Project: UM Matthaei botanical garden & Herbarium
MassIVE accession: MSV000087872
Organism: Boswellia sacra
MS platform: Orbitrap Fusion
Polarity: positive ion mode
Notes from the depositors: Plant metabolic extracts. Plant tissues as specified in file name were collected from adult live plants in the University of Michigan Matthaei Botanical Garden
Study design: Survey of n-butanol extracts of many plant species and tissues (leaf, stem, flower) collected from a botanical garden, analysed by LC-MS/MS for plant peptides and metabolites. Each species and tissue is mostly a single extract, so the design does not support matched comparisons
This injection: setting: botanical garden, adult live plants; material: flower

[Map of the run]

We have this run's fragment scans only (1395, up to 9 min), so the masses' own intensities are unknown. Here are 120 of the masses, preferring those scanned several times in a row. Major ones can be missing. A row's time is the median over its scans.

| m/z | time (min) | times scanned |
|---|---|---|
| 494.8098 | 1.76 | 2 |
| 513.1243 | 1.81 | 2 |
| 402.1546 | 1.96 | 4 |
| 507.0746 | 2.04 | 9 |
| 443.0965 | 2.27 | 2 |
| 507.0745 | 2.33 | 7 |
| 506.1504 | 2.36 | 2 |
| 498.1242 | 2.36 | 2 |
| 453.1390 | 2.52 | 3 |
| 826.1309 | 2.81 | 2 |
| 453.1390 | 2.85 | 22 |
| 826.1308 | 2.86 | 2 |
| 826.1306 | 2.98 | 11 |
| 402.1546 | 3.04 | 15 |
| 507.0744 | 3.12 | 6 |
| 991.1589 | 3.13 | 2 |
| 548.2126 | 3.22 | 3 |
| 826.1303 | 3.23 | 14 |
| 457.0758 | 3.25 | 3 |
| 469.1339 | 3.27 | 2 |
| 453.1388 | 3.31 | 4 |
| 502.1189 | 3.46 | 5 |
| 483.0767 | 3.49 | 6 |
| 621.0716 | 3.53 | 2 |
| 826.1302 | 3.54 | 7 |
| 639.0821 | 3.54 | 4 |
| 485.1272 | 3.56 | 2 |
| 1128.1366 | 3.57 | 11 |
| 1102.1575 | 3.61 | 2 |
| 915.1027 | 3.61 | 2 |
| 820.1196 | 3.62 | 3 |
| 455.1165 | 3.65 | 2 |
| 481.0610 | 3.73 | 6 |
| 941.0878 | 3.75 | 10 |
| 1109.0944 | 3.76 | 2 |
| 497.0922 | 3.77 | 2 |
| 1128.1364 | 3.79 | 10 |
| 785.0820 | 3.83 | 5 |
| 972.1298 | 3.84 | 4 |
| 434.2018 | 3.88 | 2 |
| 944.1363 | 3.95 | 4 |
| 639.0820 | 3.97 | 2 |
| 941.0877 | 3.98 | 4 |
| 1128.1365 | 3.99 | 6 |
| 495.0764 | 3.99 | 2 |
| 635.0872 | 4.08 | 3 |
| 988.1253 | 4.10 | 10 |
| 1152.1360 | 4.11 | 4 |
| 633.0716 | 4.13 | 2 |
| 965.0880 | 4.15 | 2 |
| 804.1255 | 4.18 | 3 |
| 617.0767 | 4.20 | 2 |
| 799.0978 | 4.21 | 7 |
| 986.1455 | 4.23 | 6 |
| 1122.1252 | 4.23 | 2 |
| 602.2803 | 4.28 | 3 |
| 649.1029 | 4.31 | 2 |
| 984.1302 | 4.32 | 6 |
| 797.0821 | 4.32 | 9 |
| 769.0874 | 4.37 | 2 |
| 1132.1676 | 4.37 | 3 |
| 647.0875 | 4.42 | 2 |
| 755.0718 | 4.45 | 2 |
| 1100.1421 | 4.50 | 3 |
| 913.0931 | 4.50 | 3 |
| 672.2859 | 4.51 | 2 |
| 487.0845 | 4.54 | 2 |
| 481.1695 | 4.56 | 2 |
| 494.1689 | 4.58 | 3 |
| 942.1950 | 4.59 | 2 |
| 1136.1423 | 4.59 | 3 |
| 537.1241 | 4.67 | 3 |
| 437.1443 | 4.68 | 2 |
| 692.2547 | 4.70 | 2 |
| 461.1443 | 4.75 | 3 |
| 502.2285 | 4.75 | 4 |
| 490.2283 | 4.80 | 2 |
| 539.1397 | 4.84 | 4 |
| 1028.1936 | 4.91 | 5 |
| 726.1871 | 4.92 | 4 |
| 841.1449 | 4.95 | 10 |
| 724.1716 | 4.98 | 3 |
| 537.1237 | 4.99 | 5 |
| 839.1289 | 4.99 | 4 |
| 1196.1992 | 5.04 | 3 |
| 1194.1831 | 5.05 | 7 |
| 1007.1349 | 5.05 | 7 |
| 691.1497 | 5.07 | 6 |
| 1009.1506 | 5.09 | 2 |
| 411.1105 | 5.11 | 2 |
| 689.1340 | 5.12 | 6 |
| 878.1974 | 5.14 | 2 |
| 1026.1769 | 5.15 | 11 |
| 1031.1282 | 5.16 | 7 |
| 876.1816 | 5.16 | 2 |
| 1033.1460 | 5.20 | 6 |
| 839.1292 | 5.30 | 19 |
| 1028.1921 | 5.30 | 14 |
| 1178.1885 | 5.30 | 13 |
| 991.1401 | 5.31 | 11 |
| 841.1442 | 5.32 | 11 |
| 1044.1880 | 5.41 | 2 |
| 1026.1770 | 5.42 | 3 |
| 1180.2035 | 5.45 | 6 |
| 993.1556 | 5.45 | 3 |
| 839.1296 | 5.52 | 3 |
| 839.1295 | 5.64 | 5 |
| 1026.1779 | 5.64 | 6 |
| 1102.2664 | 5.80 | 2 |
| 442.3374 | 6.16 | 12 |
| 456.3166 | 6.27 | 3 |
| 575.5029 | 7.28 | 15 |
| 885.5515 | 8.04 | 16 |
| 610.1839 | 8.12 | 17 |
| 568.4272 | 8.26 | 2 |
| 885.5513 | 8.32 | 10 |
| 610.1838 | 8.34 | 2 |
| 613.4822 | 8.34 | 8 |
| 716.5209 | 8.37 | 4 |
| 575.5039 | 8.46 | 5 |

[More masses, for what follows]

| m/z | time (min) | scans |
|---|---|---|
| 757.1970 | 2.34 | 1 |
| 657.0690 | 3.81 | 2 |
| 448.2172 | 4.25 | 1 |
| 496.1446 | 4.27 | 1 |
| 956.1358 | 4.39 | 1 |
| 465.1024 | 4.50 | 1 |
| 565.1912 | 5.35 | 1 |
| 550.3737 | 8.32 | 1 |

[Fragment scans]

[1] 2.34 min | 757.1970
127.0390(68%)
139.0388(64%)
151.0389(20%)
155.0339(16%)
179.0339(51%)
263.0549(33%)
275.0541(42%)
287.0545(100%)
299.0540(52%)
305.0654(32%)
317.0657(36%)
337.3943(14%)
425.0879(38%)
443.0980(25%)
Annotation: [M+H]+ of C36H36O18; a weak lead is OCC1OC(OC2Cc3c(O)cc(O)c(C4c5c(O)cc(O)cc5OC(c5ccc(O)c(O)c5)C4O)c3OC2c2cc(O)c(O)c(O)c2)C(O)C(O)C1O or something close to it.
Ranked candidates for C36H36O18 [M+H]+: 0.07 OCC1OC(OC2Cc3c(O)cc(O)c(C4c5c(O)cc(O)cc5OC(c5ccc(O)c(O)c5)C4O)c3OC2c2cc(O)c(O)c(O)c2)C(O)C(O)C1O | 0.05 OCC1OC(OC2Cc3c(O)cc(O)c(C4c5c(O)cc(O)cc5OC(c5cc(O)c(O)c(O)c5)C4O)c3OC2c2ccc(O)c(O)c2)C(O)C(O)C1O (in silico) | 0.88 something else
Peak assignments: m/z 139.0388 C7H7O3+ | m/z 151.0389 C8H7O3+ | m/z 155.0339 C7H7O4+ | m/z 179.0339 C9H7O4+ | m/z 263.0549 C13H11O6+ | m/z 275.0541 C14H11O6+ | m/z 287.0545 C15H11O6+ | m/z 299.0540 C16H11O6+ | m/z 305.0654 C15H13O7+ | m/z 317.0657 C16H13O7+ | m/z 425.0879 C22H17O9+ | m/z 443.0980 C22H19O10+

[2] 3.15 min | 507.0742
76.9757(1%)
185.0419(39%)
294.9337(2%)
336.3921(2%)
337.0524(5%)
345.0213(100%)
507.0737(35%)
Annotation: [M+Na]+ of C20H20O14; a weak lead is O=C(Oc1cc(C(=O)OC2OC(CO)C(O)C(O)C2O)cc(O)c1O)c1cc(O)c(O)c(O)c1 or something close to it.
Peak assignments: m/z 185.0419 C6H10NaO5+ | m/z 337.0524 C13H14NaO9+ | m/z 345.0213 C14H10NaO9+ | m/z 507.0737 C20H20NaO14+ (precursor)

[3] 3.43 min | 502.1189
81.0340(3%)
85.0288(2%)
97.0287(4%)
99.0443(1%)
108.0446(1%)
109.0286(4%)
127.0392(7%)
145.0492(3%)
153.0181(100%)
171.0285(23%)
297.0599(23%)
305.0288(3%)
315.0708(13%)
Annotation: C20H20O14, seen as [M+NH4]+. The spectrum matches [3,4,5-trihydroxy-6-(3,4,5-trihydroxybenzoyl)oxyoxan-2-yl]methyl 3,4,5-trihydroxybenzoate, O=C(OCC1OC(OC(=O)c2cc(O)c(O)c(O)c2)C(O)C(O)C1O)c1cc(O)c(O)c(O)c1 (MSI level 2). Isomers are not excluded.
Peak assignments: m/z 81.0340 C5H5O+ | m/z 85.0288 C4H5O2+ | m/z 97.0287 C5H5O2+ | m/z 99.0443 C5H7O2+ | m/z 108.0446 C6H6NO+ | m/z 109.0286 C6H5O2+ | m/z 145.0492 C6H9O4+ | m/z 153.0181 C7H5O4+ | m/z 171.0285 C7H7O5+ | m/z 297.0599 C13H13O8+ | m/z 315.0708 C13H15O9+

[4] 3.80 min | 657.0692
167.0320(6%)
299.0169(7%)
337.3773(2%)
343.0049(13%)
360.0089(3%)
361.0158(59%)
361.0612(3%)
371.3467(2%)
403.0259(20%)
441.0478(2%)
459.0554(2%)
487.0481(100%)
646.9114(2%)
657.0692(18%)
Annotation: [M+Na]+ of C27H22O18; probably Corilagin, O=C(OC1OC2COC(=O)c3cc(O)c(O)c(O)c3-c3c(cc(O)c(O)c3O)C(=O)OC(C2O)C1O)c1cc(O)c(O)c(O)c1 or a near isomer. Likely class: Tannins.
Ranked candidates for C27H22O18 [M+Na]+: 0.38 Corilagin, O=C(OC1OC2COC(=O)c3cc(O)c(O)c(O)c3-c3c(cc(O)c(O)c3O)C(=O)OC(C2O)C1O)c1cc(O)c(O)c(O)c1 | 0.10 Strictinin, O=C(OC1OC2COC(=O)c3cc(O)c(O)c(O)c3-c3c(cc(O)c(O)c3O)C(=O)OC2C(O)C1O)c1cc(O)c(O)c(O)c1 | 0.04 O=C(OC(C(=O)CO)C1OC(=O)c2cc(O)c(O)c(O)c2-c2c(cc(O)c(O)c2O)C(=O)OCC1O)c1cc(O)c(O)c(O)c1 | 0.03 Hippomannin A, O=CC(OC(=O)c1cc(O)c(O)c(O)c1)C(O)C1OC(=O)c2cc(O)c(O)c(O)c2-c2c(cc(O)c(O)c2O)C(=O)OCC1O | 0.45 something else
Peak assignments: m/z 167.0320 C6H8NaO4+ | m/z 299.0169 C13H8NaO7+ | m/z 343.0049 C14H8NaO9+ | m/z 361.0158 C14H10NaO10+ | m/z 403.0259 C16H12NaO11+ | m/z 487.0481 C20H16NaO13+ | m/z 657.0692 C27H22NaO18+ (precursor)

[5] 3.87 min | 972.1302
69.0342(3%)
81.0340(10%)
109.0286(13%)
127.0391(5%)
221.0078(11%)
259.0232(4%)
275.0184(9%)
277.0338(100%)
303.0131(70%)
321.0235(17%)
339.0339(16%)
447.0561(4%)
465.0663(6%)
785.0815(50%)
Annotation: [M+NH4]+ of C41H30O27; a weak lead is O=C(O)CC1C(=O)Oc2c(O)c(O)cc3c2C1C(O)C(=O)OC1C2COC(=O)c4cc(O)c(O)c(O)c4-c4c(cc(O)c(O)c4O)C(=O)OC1C(OC3=O)C(OC(=O)c1cc(O)c(O)c(O)c1)O2 or something close to it.
Peak assignments: m/z 81.0340 C5H5O+ | m/z 109.0286 C6H5O2+ | m/z 259.0232 C13H7O6+ | m/z 275.0184 C13H7O7+ | m/z 277.0338 C13H9O7+ | m/z 321.0235 C14H9O9+ | m/z 339.0339 C14H11O10+ | m/z 465.0663 C20H17O13+ | m/z 785.0815 C34H25O22+

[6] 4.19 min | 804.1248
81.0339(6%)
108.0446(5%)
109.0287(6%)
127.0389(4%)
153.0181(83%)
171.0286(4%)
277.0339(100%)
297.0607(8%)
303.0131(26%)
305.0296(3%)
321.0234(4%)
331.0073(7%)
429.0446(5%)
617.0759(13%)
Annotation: [M+NH4]+ of C34H26O22; a weak lead is O=C(OC1OC2COC(=O)c3cc(O)c(O)c(O)c3-c3c(cc(O)c(O)c3O)C(=O)OC(C2O)C1OC(=O)c1cc(O)c(O)c(O)c1)c1cc(O)c(O)c(O)c1 or something close to it.
Peak assignments: m/z 81.0339 C5H5O+ | m/z 109.0287 C6H5O2+ | m/z 153.0181 C7H5O4+ | m/z 277.0339 C13H9O7+ | m/z 297.0607 C13H13O8+ | m/z 321.0234 C14H9O9+ | m/z 429.0446 C20H13O11+ | m/z 617.0759 C27H21O17+

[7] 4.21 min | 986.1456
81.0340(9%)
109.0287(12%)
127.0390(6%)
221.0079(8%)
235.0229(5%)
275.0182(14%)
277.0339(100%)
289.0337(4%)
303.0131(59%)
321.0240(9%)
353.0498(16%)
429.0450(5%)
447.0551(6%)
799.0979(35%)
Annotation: [M+NH4]+ of C42H32O27; a weak lead is COC(=O)CC1C(=O)OC2C3COC(=O)c4cc(O)c(O)c(O)c4-c4c(cc(O)c(O)c4O)C(=O)OC2C(OC(=O)c2cc(O)c(O)c4c2C1C(O)C(=O)O4)C(OC(=O)c1cc(O)c(O)c(O)c1)O3 or something close to it.
Ranked candidates for C42H32O27 [M+NH4]+: 0.32 COC(=O)CC1C(=O)OC2C3COC(=O)c4cc(O)c(O)c(O)c4-c4c(cc(O)c(O)c4O)C(=O)OC2C(OC(=O)c2cc(O)c(O)c4c2C1C(O)C(=O)O4)C(OC(=O)c1cc(O)c(O)c(O)c1)O3 | 0.06 C=C1OC(C(=O)O)C(C(=CC(=O)O)C(=O)OC2C3COC(=O)c4cc(O)c(O)c(O)c4-c4c(cc(O)c(O)c4O)C(=O)OC2C(O)C(OC(=O)c2cc(O)c(O)c(O)c2)O3)c2c1cc(O)c(O)c2O | 0.04 O=COCC1C(=O)OC2C3COC(=O)c4cc(O)c(O)c(O)c4-c4c(cc(O)c(O)c4O)C(=O)COC2C(OC(=O)c2cc(O)c(O)c4c2C1C(O)C(=O)O4)C(OC(=O)c1cc(O)c(O)c(O)c1)O3 | 0.58 something else
Peak assignments: m/z 81.0340 C5H5O+ | m/z 109.0287 C6H5O2+ | m/z 235.0229 C11H7O6+ | m/z 275.0182 C13H7O7+ | m/z 277.0339 C13H9O7+ | m/z 289.0337 C14H9O7+ | m/z 321.0240 C14H9O9+ | m/z 353.0498 C15H13O10+ | m/z 429.0450 C20H13O11+ | m/z 447.0551 C20H15O12+ | m/z 799.0979 C35H27O22+

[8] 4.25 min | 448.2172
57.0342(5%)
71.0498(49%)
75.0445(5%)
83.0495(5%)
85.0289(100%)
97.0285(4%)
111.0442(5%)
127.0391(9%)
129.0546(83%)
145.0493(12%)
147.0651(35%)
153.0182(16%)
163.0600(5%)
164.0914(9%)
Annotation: [M+NH4]+ of C20H30O10; a weak lead is CC1OC(OC2C(O)C(CO)OC(OCCc3ccccc3)C2O)C(O)C(O)C1O or something close to it.
Peak assignments: m/z 57.0342 C3H5O+ | m/z 71.0498 C4H7O+ | m/z 75.0445 C3H7O2+ | m/z 83.0495 C5H7O+ | m/z 85.0289 C4H5O2+ | m/z 97.0285 C5H5O2+ | m/z 111.0442 C6H7O2+ | m/z 129.0546 C6H9O3+ | m/z 145.0493 C6H9O4+ | m/z 147.0651 C6H11O4+ | m/z 153.0182 C7H5O4+ | m/z 163.0600 C6H11O5+ | m/z 164.0914 C6H14NO4+

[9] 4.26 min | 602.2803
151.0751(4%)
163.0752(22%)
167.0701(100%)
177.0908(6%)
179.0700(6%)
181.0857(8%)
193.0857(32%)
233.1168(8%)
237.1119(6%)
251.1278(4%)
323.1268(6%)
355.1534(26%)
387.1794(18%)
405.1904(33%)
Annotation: [M+NH4]+ of C28H40O13; a weak lead is COc1cc(CC(CO)C(COC2OC(CO)C(O)C(O)C2O)Cc2cc(OC)c(O)c(OC)c2)cc(OC)c1O or something close to it. Likely class: Lignan glycosides.
Ranked candidates for C28H40O13 [M+NH4]+: 0.23 COc1cc(CC(CO)C(COC2OC(CO)C(O)C(O)C2O)Cc2cc(OC)c(O)c(OC)c2)cc(OC)c1O | 0.04 COCC(Cc1cc(OC)c(O)c(OC)c1)C(COC1OC(CO)C(O)C(O)C1O)Cc1cc(O)c(O)c(OC)c1 | 0.03 COc1cc(CC(CO)C(CO)Cc2cc(OC)c(OC3OC(CO)C(O)C(O)C3O)c(OC)c2)cc(OC)c1O | 0.70 something else
Peak assignments: m/z 151.0751 C9H11O2+ | m/z 163.0752 C10H11O2+ | m/z 167.0701 C9H11O3+ | m/z 177.0908 C11H13O2+ | m/z 179.0700 C10H11O3+ | m/z 181.0857 C10H13O3+ | m/z 193.0857 C11H13O3+ | m/z 233.1168 C14H17O3+ | m/z 237.1119 C13H17O4+ | m/z 323.1268 C20H19O4+ | m/z 405.1904 C22H29O7+

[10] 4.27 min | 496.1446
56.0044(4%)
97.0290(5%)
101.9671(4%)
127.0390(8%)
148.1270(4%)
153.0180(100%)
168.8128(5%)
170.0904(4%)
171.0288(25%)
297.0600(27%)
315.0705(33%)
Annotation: [M+NH4]+ of C22H22O12; a weak lead is O=C(O)C=Cc1ccc(OC2OC(COC(=O)c3cc(O)c(O)c(O)c3)C(O)C(O)C2O)cc1 or something close to it.
Ranked candidates for C22H22O12 [M+NH4]+: 0.34 O=C(O)C=Cc1ccc(OC2OC(COC(=O)c3cc(O)c(O)c(O)c3)C(O)C(O)C2O)cc1 | 0.66 something else
Peak assignments: m/z 97.0290 C5H5O2+ | m/z 153.0180 C7H5O4+ | m/z 171.0288 C7H7O5+ | m/z 297.0600 C13H13O8+ | m/z 315.0705 C13H15O9+

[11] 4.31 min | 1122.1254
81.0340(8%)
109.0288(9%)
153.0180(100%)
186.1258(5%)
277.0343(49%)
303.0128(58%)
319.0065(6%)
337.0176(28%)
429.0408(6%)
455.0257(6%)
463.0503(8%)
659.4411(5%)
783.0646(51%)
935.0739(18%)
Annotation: [M+NH4]+ of C48H32O31; a weak lead is O=C(OC1OC2COC(=O)c3cc(c(O)c(O)c3O)-c3c(cc(O)c(Oc4c(C(=O)O)cc(O)c(O)c4O)c3O)C(=O)OC2C2OC(=O)c3cc(O)c(O)c(O)c3-c3c(cc(O)c(O)c3O)C(=O)OC12)c1cc(O)c(O)c(O)c1 or something close to it.
Peak assignments: m/z 81.0340 C5H5O+ | m/z 109.0288 C6H5O2+ | m/z 153.0180 C7H5O4+ | m/z 277.0343 C13H9O7+ | m/z 455.0257 C21H11O12+ | m/z 463.0503 C20H15O13+ | m/z 783.0646 C34H23O22+

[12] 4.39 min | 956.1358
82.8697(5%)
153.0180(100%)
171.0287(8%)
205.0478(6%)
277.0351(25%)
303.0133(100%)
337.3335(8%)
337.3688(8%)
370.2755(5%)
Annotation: [M+NH4]+ of C41H30O26; a weak lead is Tellimagrandin II, O=C(OC1OC2COC(=O)c3cc(O)c(O)c(O)c3-c3c(cc(O)c(O)c3O)C(=O)OC2C(OC(=O)c2cc(O)c(O)c(O)c2)C1OC(=O)c1cc(O)c(O)c(O)c1)c1cc(O)c(O)c(O)c1 or something close to it.
Ranked candidates for C41H30O26 [M+NH4]+: 0.33 Tellimagrandin II, O=C(OC1OC2COC(=O)c3cc(O)c(O)c(O)c3-c3c(cc(O)c(O)c3O)C(=O)OC2C(OC(=O)c2cc(O)c(O)c(O)c2)C1OC(=O)c1cc(O)c(O)c(O)c1)c1cc(O)c(O)c(O)c1 | 0.17 Nupharin A, O=C(OCC1OC(OC(=O)c2cc(O)c(O)c(O)c2)C(OC(=O)c2cc(O)c(O)c(O)c2)C2OC(=O)c3cc(O)c(O)c(O)c3-c3c(cc(O)c(O)c3O)C(=O)OC12)c1cc(O)c(O)c(O)c1 | 0.05 Punicafolin, O=C(OC1OC2COC(=O)c3cc(O)c(O)c(O)c3-c3c(cc(O)c(O)c3O)C(=O)OC(C2OC(=O)c2cc(O)c(O)c(O)c2)C1OC(=O)c1cc(O)c(O)c(O)c1)c1cc(O)c(O)c(O)c1 | 0.04 O=C1C(O)=CC2C(=O)OC3C(OC(=O)c4cc(O)c(O)c(O)c4)OC(COC(=O)c4cc(O)c(O)c(O)c4)C(OC(=O)c4cc(O)c(O)c(O)c4C2=C1O)C3OC(=O)c1cc(O)c(O)c(O)c1 | 0.41 something else
Peak assignments: m/z 153.0180 C7H5O4+ | m/z 171.0287 C7H7O5+ | m/z 277.0351 C13H9O7+

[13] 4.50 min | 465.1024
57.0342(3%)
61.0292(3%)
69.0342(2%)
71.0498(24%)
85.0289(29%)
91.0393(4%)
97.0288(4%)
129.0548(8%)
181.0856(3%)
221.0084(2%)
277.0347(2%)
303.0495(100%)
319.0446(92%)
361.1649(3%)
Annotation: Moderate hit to Myricitrin, CC1OC(Oc2c(-c3cc(O)c(O)c(O)c3)oc3cc(O)cc(O)c3c2=O)C(O)C(O)C1O; C21H20O12 as [M+H]+. The formula is firmer than the structure.
Peak assignments: m/z 57.0342 C3H5O+ | m/z 71.0498 C4H7O+ | m/z 85.0289 C4H5O2+ | m/z 129.0548 C6H9O3+ | m/z 303.0495 C15H11O7+ | m/z 319.0446 C15H11O8+

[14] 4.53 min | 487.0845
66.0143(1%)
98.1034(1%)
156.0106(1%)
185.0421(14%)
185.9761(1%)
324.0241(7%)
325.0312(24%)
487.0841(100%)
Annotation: Elutes with scan 13, and together they fit one molecule, C21H20O12, as [M+H]+ there and [M+Na]+ here. Going by this scan only: [M+Na]+ of C21H20O12; a weak lead is Hyperoside, O=c1c(OC2OC(CO)C(O)C(O)C2O)c(-c2ccc(O)c(O)c2)oc2cc(O)cc(O)c12 or something close to it.
Peak assignments: m/z 185.0421 C6H10NaO5+ | m/z 324.0241 C15H9NaO7+• | m/z 325.0312 C15H10NaO7+ | m/z 487.0841 C21H20NaO12+ (precursor)

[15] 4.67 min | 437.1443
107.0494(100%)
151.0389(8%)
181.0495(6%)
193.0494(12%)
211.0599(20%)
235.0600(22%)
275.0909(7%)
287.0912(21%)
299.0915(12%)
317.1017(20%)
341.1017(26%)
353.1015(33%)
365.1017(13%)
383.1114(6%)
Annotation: [M+H]+ of C21H24O10; probably Nothofagin, O=C(CCc1ccc(O)cc1)c1c(O)cc(O)c(C2OC(CO)C(O)C(O)C2O)c1O or a near isomer.
Ranked candidates for C21H24O10 [M+H]+: 0.47 Nothofagin, O=C(CCc1ccc(O)cc1)c1c(O)cc(O)c(C2OC(CO)C(O)C(O)C2O)c1O | 0.03 Phloridzin, O=C(CCc1ccc(O)cc1)c1c(O)cc(O)cc1OC1OC(CO)C(O)C(O)C1O | 0.50 something else
Peak assignments: m/z 107.0494 C7H7O+ | m/z 151.0389 C8H7O3+ | m/z 181.0495 C9H9O4+ | m/z 193.0494 C10H9O4+ | m/z 211.0599 C10H11O5+ | m/z 235.0600 C12H11O5+ | m/z 275.0909 C15H15O5+ | m/z 287.0912 C16H15O5+ | m/z 299.0915 C17H15O5+ | m/z 317.1017 C17H17O6+ | m/z 341.1017 C19H17O6+ | m/z 353.1015 C20H17O6+ | m/z 365.1017 C21H17O6+ | m/z 383.1114 C21H19O7+

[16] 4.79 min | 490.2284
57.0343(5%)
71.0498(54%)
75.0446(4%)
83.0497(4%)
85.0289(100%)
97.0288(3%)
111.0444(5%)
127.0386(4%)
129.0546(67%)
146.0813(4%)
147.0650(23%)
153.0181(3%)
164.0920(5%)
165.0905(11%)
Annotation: [M+NH4]+ of C22H32O11; a weak lead is Eugenol rutinoside, C=CCc1ccc(OC2OC(COC3OC(C)C(O)C(O)C3O)C(O)C(O)C2O)c(OC)c1 or something close to it.
Ranked candidates for C22H32O11 [M+NH4]+: 0.35 Eugenol rutinoside, C=CCc1ccc(OC2OC(COC3OC(C)C(O)C(O)C3O)C(O)C(O)C2O)c(OC)c1 | 0.65 something else
Peak assignments: m/z 57.0343 C3H5O+ | m/z 71.0498 C4H7O+ | m/z 75.0446 C3H7O2+ | m/z 83.0497 C5H7O+ | m/z 85.0289 C4H5O2+ | m/z 111.0444 C6H7O2+ | m/z 129.0546 C6H9O3+ | m/z 147.0650 C6H11O4+ | m/z 164.0920 C6H14NO4+ | m/z 165.0905 C10H13O2+

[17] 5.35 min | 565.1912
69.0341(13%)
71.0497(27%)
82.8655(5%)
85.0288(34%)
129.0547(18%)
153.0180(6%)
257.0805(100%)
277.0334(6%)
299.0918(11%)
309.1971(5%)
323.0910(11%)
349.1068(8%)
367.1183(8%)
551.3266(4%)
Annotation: [M+H]+ of C27H32O13; a weak lead is CC1OC(OCC2OC(Oc3cc(O)c4c(c3)OC(c3ccccc3)CC4=O)C(O)C(O)C2O)C(O)C(O)C1O or something close to it.
Ranked candidates for C27H32O13 [M+H]+: 0.33 CC1OC(OCC2OC(Oc3cc(O)c4c(c3)OC(c3ccccc3)CC4=O)C(O)C(O)C2O)C(O)C(O)C1O | 0.11 Pinocembrin 7-rhamnosylglucoside, CC1OC(OC2C(Oc3cc(O)c4c(c3)OC(c3ccccc3)CC4=O)OC(CO)C(O)C2O)C(O)C(O)C1O | 0.56 something else
Peak assignments: m/z 69.0341 C4H5O+ | m/z 71.0497 C4H7O+ | m/z 85.0288 C4H5O2+ | m/z 129.0547 C6H9O3+ | m/z 153.0180 C7H5O4+ | m/z 257.0805 C15H13O4+ | m/z 277.0334 C13H9O7+ | m/z 299.0918 C17H15O5+ | m/z 323.0910 C19H15O5+ | m/z 367.1183 C21H19O6+

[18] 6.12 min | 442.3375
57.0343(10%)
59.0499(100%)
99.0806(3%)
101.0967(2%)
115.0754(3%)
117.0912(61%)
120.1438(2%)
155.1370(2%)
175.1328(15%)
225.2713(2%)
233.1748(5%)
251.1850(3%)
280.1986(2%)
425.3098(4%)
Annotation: [M+NH4]+ of C21H44O8, probably PPG (7), CC(O)COC(C)COC(C)COC(C)COC(C)COC(C)COC(C)CO.
Ranked candidates for C21H44O8 [M+NH4]+: 0.86 PPG (7), CC(O)COC(C)COC(C)COC(C)COC(C)COC(C)COC(C)CO | 0.03 CC(O)COCC(C)OCC(C)OCC(C)OCC(C)OCC(C)OCC(C)O | 0.11 something else
Peak assignments: m/z 57.0343 C3H5O+ | m/z 59.0499 C3H7O+ | m/z 117.0912 C6H13O2+ | m/z 175.1328 C9H19O3+ | m/z 233.1748 C12H25O4+ | m/z 425.3098 C21H45O8+

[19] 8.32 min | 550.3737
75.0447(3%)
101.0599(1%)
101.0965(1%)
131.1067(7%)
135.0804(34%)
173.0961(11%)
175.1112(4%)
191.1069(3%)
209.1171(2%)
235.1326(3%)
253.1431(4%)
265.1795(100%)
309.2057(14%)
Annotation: Tentatively CCCCOCCOCC(O)COc1ccc(C(C)(C)c2ccc(OCC(O)COCCCC)cc2)cc1 (C31H48O7, [M+NH4]+).
Ranked candidates for C31H48O7 [M+NH4]+: 0.65 CCCCOCCOCC(O)COc1ccc(C(C)(C)c2ccc(OCC(O)COCCCC)cc2)cc1 | 0.03 CC(C)COCCOCC(O)COc1ccc(C(C)(C)c2ccc(OCC(O)COCC(C)C)cc2)cc1 (in silico) | 0.32 something else
Peak assignments: m/z 131.1067 C7H15O2+ | m/z 135.0804 C9H11O+ | m/z 173.0961 C12H13O+ | m/z 175.1112 C12H15O+ | m/z 253.1431 C14H21O4+ | m/z 265.1795 C16H25O3+ | m/z 309.2057 C18H29O4+

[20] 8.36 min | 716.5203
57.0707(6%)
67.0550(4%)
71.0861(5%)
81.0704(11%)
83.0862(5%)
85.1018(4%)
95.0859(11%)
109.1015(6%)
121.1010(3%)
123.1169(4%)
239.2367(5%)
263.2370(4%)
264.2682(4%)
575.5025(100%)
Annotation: Lipid: PE 34:2 (C39H74NO8P, [M+H]+). Sum composition; the individual chains are not resolved.
Peak assignments: m/z 57.0707 C4H9+ | m/z 67.0550 C5H7+ | m/z 71.0861 C5H11+ | m/z 81.0704 C6H9+ | m/z 83.0862 C6H11+ | m/z 85.1018 C6H13+ | m/z 95.0859 C7H11+ | m/z 109.1015 C8H13+ | m/z 123.1169 C9H15+ | m/z 239.2367 C16H31O+ | m/z 264.2682 C18H34N+ | m/z 575.5025 C37H67O4+

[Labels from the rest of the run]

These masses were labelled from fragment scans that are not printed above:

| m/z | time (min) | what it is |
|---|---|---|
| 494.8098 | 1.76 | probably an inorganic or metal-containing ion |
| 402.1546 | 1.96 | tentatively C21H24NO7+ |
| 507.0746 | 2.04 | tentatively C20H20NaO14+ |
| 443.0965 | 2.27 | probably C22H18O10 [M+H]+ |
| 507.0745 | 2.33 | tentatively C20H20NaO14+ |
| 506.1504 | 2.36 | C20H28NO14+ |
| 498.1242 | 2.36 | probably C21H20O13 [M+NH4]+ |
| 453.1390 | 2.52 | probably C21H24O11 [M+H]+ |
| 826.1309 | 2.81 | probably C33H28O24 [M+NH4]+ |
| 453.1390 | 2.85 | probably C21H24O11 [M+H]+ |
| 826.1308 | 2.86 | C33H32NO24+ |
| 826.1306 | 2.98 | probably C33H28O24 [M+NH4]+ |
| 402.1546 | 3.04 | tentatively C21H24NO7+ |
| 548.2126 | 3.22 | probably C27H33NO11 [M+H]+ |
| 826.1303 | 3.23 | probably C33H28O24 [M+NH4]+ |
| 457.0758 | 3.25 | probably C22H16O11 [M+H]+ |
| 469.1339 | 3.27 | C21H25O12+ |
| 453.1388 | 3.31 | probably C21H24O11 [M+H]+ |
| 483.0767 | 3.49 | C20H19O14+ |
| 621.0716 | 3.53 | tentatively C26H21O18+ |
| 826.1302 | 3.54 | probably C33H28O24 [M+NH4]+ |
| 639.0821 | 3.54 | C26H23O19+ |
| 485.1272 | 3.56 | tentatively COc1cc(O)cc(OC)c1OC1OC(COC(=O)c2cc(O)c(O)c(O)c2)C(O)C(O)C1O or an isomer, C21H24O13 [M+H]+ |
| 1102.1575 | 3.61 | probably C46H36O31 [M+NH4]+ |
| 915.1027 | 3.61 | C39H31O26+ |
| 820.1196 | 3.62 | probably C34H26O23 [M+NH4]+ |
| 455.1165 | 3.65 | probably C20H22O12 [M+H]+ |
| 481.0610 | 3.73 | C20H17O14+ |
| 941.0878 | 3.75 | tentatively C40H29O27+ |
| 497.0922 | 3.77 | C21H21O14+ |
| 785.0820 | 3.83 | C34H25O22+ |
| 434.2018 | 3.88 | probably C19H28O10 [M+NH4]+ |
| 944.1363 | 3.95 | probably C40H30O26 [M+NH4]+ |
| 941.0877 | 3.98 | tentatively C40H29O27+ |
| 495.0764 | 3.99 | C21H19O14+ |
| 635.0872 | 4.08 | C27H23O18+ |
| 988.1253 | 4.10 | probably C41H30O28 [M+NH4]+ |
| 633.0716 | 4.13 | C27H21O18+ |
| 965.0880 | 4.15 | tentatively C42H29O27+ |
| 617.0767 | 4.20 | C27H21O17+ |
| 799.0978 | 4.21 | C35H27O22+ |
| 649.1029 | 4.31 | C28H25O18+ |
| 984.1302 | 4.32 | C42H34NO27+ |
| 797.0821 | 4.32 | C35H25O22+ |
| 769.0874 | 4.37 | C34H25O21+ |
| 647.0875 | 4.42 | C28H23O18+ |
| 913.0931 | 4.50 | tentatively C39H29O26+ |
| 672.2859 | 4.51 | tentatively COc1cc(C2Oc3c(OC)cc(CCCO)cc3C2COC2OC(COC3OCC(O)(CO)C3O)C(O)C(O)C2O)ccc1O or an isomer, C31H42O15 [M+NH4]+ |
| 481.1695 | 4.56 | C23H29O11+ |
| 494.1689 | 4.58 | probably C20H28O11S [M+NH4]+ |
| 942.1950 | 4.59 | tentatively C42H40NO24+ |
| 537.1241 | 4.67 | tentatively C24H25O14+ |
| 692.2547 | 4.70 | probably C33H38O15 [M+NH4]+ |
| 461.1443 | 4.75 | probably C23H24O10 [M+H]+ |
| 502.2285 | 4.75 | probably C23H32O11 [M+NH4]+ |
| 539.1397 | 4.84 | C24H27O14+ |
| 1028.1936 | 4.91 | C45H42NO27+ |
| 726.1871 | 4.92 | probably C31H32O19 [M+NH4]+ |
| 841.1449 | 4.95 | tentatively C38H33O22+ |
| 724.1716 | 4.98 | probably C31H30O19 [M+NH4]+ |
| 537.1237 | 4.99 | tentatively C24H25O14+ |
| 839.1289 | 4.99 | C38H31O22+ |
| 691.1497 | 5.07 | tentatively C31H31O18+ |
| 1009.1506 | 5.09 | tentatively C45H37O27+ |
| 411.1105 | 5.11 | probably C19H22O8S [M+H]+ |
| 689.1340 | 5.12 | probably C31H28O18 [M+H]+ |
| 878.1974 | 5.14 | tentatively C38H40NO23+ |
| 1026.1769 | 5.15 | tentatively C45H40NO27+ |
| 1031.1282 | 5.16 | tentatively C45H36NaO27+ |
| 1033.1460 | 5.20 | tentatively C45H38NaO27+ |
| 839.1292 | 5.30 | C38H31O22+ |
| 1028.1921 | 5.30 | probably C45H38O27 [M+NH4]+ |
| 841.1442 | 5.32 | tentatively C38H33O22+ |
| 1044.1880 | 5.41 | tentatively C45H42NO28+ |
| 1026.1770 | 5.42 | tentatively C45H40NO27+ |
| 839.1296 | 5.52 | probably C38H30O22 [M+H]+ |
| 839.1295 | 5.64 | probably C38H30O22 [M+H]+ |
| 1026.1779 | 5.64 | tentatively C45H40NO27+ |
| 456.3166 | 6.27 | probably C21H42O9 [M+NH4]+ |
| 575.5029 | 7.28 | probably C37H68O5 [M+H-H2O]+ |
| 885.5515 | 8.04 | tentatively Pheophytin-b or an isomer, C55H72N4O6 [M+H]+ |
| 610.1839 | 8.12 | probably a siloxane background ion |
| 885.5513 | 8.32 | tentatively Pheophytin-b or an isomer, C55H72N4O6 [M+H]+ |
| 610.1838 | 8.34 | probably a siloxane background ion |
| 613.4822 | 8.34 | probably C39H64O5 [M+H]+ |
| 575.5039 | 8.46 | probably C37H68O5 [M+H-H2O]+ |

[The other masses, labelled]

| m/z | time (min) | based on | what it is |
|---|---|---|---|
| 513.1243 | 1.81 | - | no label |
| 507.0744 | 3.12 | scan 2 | tentatively O=C(Oc1cc(C(=O)OC2OC(CO)C(O)C(O)C2O)cc(O)c1O)c1cc(O)c(O)c(O)c1 or an isomer, C20H20O14 [M+Na]+ |
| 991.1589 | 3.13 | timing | probably [2M+Na]+ of the molecule that gives 507.0744 (C20H20O14) |
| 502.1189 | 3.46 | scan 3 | putatively [3,4,5-trihydroxy-6-(3,4,5-trihydroxybenzoyl)oxyoxan-2-yl]methyl 3,4,5-trihydroxybenzoate or an isomer, C20H20O14 [M+NH4]+ |
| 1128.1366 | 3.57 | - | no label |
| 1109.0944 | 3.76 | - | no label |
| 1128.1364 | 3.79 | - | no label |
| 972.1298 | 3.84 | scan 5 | tentatively O=C(O)CC1C(=O)Oc2c(O)c(O)cc3c2C1C(O)C(=O)OC1C2COC(=O)c4cc(O)c(O)c(O)c4-c4c(cc(O)c(O)c4O)C(=O)OC1C(OC3=O)C(OC(=O)c1cc(O)c(O)c(O)c1)O2 or an isomer, C41H30O27 [M+NH4]+ |
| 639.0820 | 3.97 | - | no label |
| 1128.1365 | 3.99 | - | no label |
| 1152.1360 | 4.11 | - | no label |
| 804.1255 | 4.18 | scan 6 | tentatively O=C(OC1OC2COC(=O)c3cc(O)c(O)c(O)c3-c3c(cc(O)c(O)c3O)C(=O)OC(C2O)C1OC(=O)c1cc(O)c(O)c(O)c1)c1cc(O)c(O)c(O)c1 or an isomer, C34H26O22 [M+NH4]+ |
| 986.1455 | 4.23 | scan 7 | tentatively COC(=O)CC1C(=O)OC2C3COC(=O)c4cc(O)c(O)c(O)c4-c4c(cc(O)c(O)c4O)C(=O)OC2C(OC(=O)c2cc(O)c(O)c4c2C1C(O)C(=O)O4)C(OC(=O)c1cc(O)c(O)c(O)c1)O3 or an isomer, C42H32O27 [M+NH4]+ |
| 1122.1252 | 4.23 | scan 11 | tentatively O=C(OC1OC2COC(=O)c3cc(c(O)c(O)c3O)-c3c(cc(O)c(Oc4c(C(=O)O)cc(O)c(O)c4O)c3O)C(=O)OC2C2OC(=O)c3cc(O)c(O)c(O)c3-c3c(cc(O)c(O)c3O)C(=O)OC12)c1cc(O)c(O)c(O)c1 or an isomer, C48H32O31 [M+NH4]+ |
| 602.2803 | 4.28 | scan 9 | tentatively COc1cc(CC(CO)C(COC2OC(CO)C(O)C(O)C2O)Cc2cc(OC)c(O)c(OC)c2)cc(OC)c1O or an isomer, C28H40O13 [M+NH4]+ |
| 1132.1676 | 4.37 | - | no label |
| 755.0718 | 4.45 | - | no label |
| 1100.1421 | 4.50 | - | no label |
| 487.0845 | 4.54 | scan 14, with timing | tentatively Hyperoside or an isomer, C21H20O12 [M+Na]+, though it may just be [M+Na]+ of the molecule that gives 465.1024 (tentatively Myricitrin or an isomer) |
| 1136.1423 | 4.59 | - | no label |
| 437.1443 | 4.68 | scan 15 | likely Nothofagin or an isomer, C21H24O10 [M+H]+ |
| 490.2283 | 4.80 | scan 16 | tentatively Eugenol rutinoside or an isomer, C22H32O11 [M+NH4]+ |
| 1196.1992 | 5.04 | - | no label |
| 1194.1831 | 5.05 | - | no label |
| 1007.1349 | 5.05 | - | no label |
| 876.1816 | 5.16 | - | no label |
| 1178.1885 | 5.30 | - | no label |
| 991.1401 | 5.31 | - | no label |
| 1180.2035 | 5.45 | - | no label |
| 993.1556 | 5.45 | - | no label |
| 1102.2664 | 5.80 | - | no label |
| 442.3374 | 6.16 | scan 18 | likely PPG (7), C21H44O8 [M+NH4]+, usually a lab contaminant |
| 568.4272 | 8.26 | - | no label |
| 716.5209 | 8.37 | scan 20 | PE 34:2, C39H74NO8P [M+H]+ |
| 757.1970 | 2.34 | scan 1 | tentatively OCC1OC(OC2Cc3c(O)cc(O)c(C4c5c(O)cc(O)cc5OC(c5ccc(O)c(O)c5)C4O)c3OC2c2cc(O)c(O)c(O)c2)C(O)C(O)C1O or an isomer, C36H36O18 [M+H]+ |
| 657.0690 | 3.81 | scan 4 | likely Corilagin or an isomer, C27H22O18 [M+Na]+ |
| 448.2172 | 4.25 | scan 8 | tentatively CC1OC(OC2C(O)C(CO)OC(OCCc3ccccc3)C2O)C(O)C(O)C1O or an isomer, C20H30O10 [M+NH4]+ |
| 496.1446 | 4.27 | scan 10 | tentatively O=C(O)C=Cc1ccc(OC2OC(COC(=O)c3cc(O)c(O)c(O)c3)C(O)C(O)C2O)cc1 or an isomer, C22H22O12 [M+NH4]+ |
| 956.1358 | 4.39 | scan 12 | tentatively Tellimagrandin II or an isomer, C41H30O26 [M+NH4]+ |
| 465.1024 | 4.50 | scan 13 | tentatively Myricitrin or an isomer, C21H20O12 [M+H]+ |
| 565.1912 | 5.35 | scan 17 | tentatively CC1OC(OCC2OC(Oc3cc(O)c4c(c3)OC(c3ccccc3)CC4=O)C(O)C(O)C2O)C(O)C(O)C1O or an isomer, C27H32O13 [M+H]+ |
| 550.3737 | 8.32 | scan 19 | tentatively CCCCOCCOCC(O)COc1ccc(C(C)(C)c2ccc(OCC(O)COCCCC)cc2)cc1, C31H48O7 [M+NH4]+, usually a lab contaminant |

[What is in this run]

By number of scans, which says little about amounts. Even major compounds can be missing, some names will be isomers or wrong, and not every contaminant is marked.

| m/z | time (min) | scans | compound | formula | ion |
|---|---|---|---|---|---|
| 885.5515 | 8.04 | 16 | tentatively Pheophytin-b or an isomer | C55H72N4O6 | [M+H]+ |
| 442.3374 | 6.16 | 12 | likely PPG (7), usually a lab contaminant | C21H44O8 | [M+NH4]+ |
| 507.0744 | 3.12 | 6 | tentatively O=C(Oc1cc(C(=O)OC2OC(CO)C(O)C(O)C2O)cc(O)c1O)c1cc(O)c(O)c(O)c1 or an isomer | C20H20O14 | [M+Na]+ |
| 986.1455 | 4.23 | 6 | tentatively COC(=O)CC1C(=O)OC2C3COC(=O)c4cc(O)c(O)c(O)c4-c4c(cc(O)c(O)c4O)C(=O)OC2C(OC(=O)c2cc(O)c(O)c4c2C1C(O)C(=O)O4)C(OC(=O)c1cc(O)c(O)c(O)c1)O3 or an isomer | C42H32O27 | [M+NH4]+ |
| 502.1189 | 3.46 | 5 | putatively [3,4,5-trihydroxy-6-(3,4,5-trihydroxybenzoyl)oxyoxan-2-yl]methyl 3,4,5-trihydroxybenzoate or an isomer | C20H20O14 | [M+NH4]+ |
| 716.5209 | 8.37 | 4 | PE 34:2 | C39H74NO8P | [M+H]+ |
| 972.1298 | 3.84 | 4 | tentatively O=C(O)CC1C(=O)Oc2c(O)c(O)cc3c2C1C(O)C(=O)OC1C2COC(=O)c4cc(O)c(O)c(O)c4-c4c(cc(O)c(O)c4O)C(=O)OC1C(OC3=O)C(OC(=O)c1cc(O)c(O)c(O)c1)O2 or an isomer | C41H30O27 | [M+NH4]+ |
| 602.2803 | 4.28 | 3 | tentatively COc1cc(CC(CO)C(COC2OC(CO)C(O)C(O)C2O)Cc2cc(OC)c(O)c(OC)c2)cc(OC)c1O or an isomer | C28H40O13 | [M+NH4]+ |
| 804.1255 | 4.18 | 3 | tentatively O=C(OC1OC2COC(=O)c3cc(O)c(O)c(O)c3-c3c(cc(O)c(O)c3O)C(=O)OC(C2O)C1OC(=O)c1cc(O)c(O)c(O)c1)c1cc(O)c(O)c(O)c1 or an isomer | C34H26O22 | [M+NH4]+ |
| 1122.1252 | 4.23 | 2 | tentatively O=C(OC1OC2COC(=O)c3cc(c(O)c(O)c3O)-c3c(cc(O)c(Oc4c(C(=O)O)cc(O)c(O)c4O)c3O)C(=O)OC2C2OC(=O)c3cc(O)c(O)c(O)c3-c3c(cc(O)c(O)c3O)C(=O)OC12)c1cc(O)c(O)c(O)c1 or an isomer | C48H32O31 | [M+NH4]+ |
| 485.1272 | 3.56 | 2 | tentatively COc1cc(O)cc(OC)c1OC1OC(COC(=O)c2cc(O)c(O)c(O)c2)C(O)C(O)C1O or an isomer | C21H24O13 | [M+H]+ |
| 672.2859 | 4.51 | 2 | tentatively COc1cc(C2Oc3c(OC)cc(CCCO)cc3C2COC2OC(COC3OCC(O)(CO)C3O)C(O)C(O)C2O)ccc1O or an isomer | C31H42O15 | [M+NH4]+ |
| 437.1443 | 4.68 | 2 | likely Nothofagin or an isomer | C21H24O10 | [M+H]+ |
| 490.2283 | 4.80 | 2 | tentatively Eugenol rutinoside or an isomer | C22H32O11 | [M+NH4]+ |
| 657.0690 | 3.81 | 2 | likely Corilagin or an isomer | C27H22O18 | [M+Na]+ |
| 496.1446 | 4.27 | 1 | tentatively O=C(O)C=Cc1ccc(OC2OC(COC(=O)c3cc(O)c(O)c(O)c3)C(O)C(O)C2O)cc1 or an isomer | C22H22O12 | [M+NH4]+ |
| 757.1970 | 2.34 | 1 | tentatively OCC1OC(OC2Cc3c(O)cc(O)c(C4c5c(O)cc(O)cc5OC(c5ccc(O)c(O)c5)C4O)c3OC2c2cc(O)c(O)c(O)c2)C(O)C(O)C1O or an isomer | C36H36O18 | [M+H]+ |
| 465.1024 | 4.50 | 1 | tentatively Myricitrin or an isomer | C21H20O12 | [M+H]+ |
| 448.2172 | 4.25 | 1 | tentatively CC1OC(OC2C(O)C(CO)OC(OCCc3ccccc3)C2O)C(O)C(O)C1O or an isomer | C20H30O10 | [M+NH4]+ |
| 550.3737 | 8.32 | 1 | tentatively CCCCOCCOCC(O)COc1ccc(C(C)(C)c2ccc(OCC(O)COCCCC)cc2)cc1, usually a lab contaminant | C31H48O7 | [M+NH4]+ |
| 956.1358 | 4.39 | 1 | tentatively Tellimagrandin II or an isomer | C41H30O26 | [M+NH4]+ |
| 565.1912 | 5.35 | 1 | tentatively CC1OC(OCC2OC(Oc3cc(O)c4c(c3)OC(c3ccccc3)CC4=O)C(O)C(O)C2O)C(O)C(O)C1O or an isomer | C27H32O13 | [M+H]+ |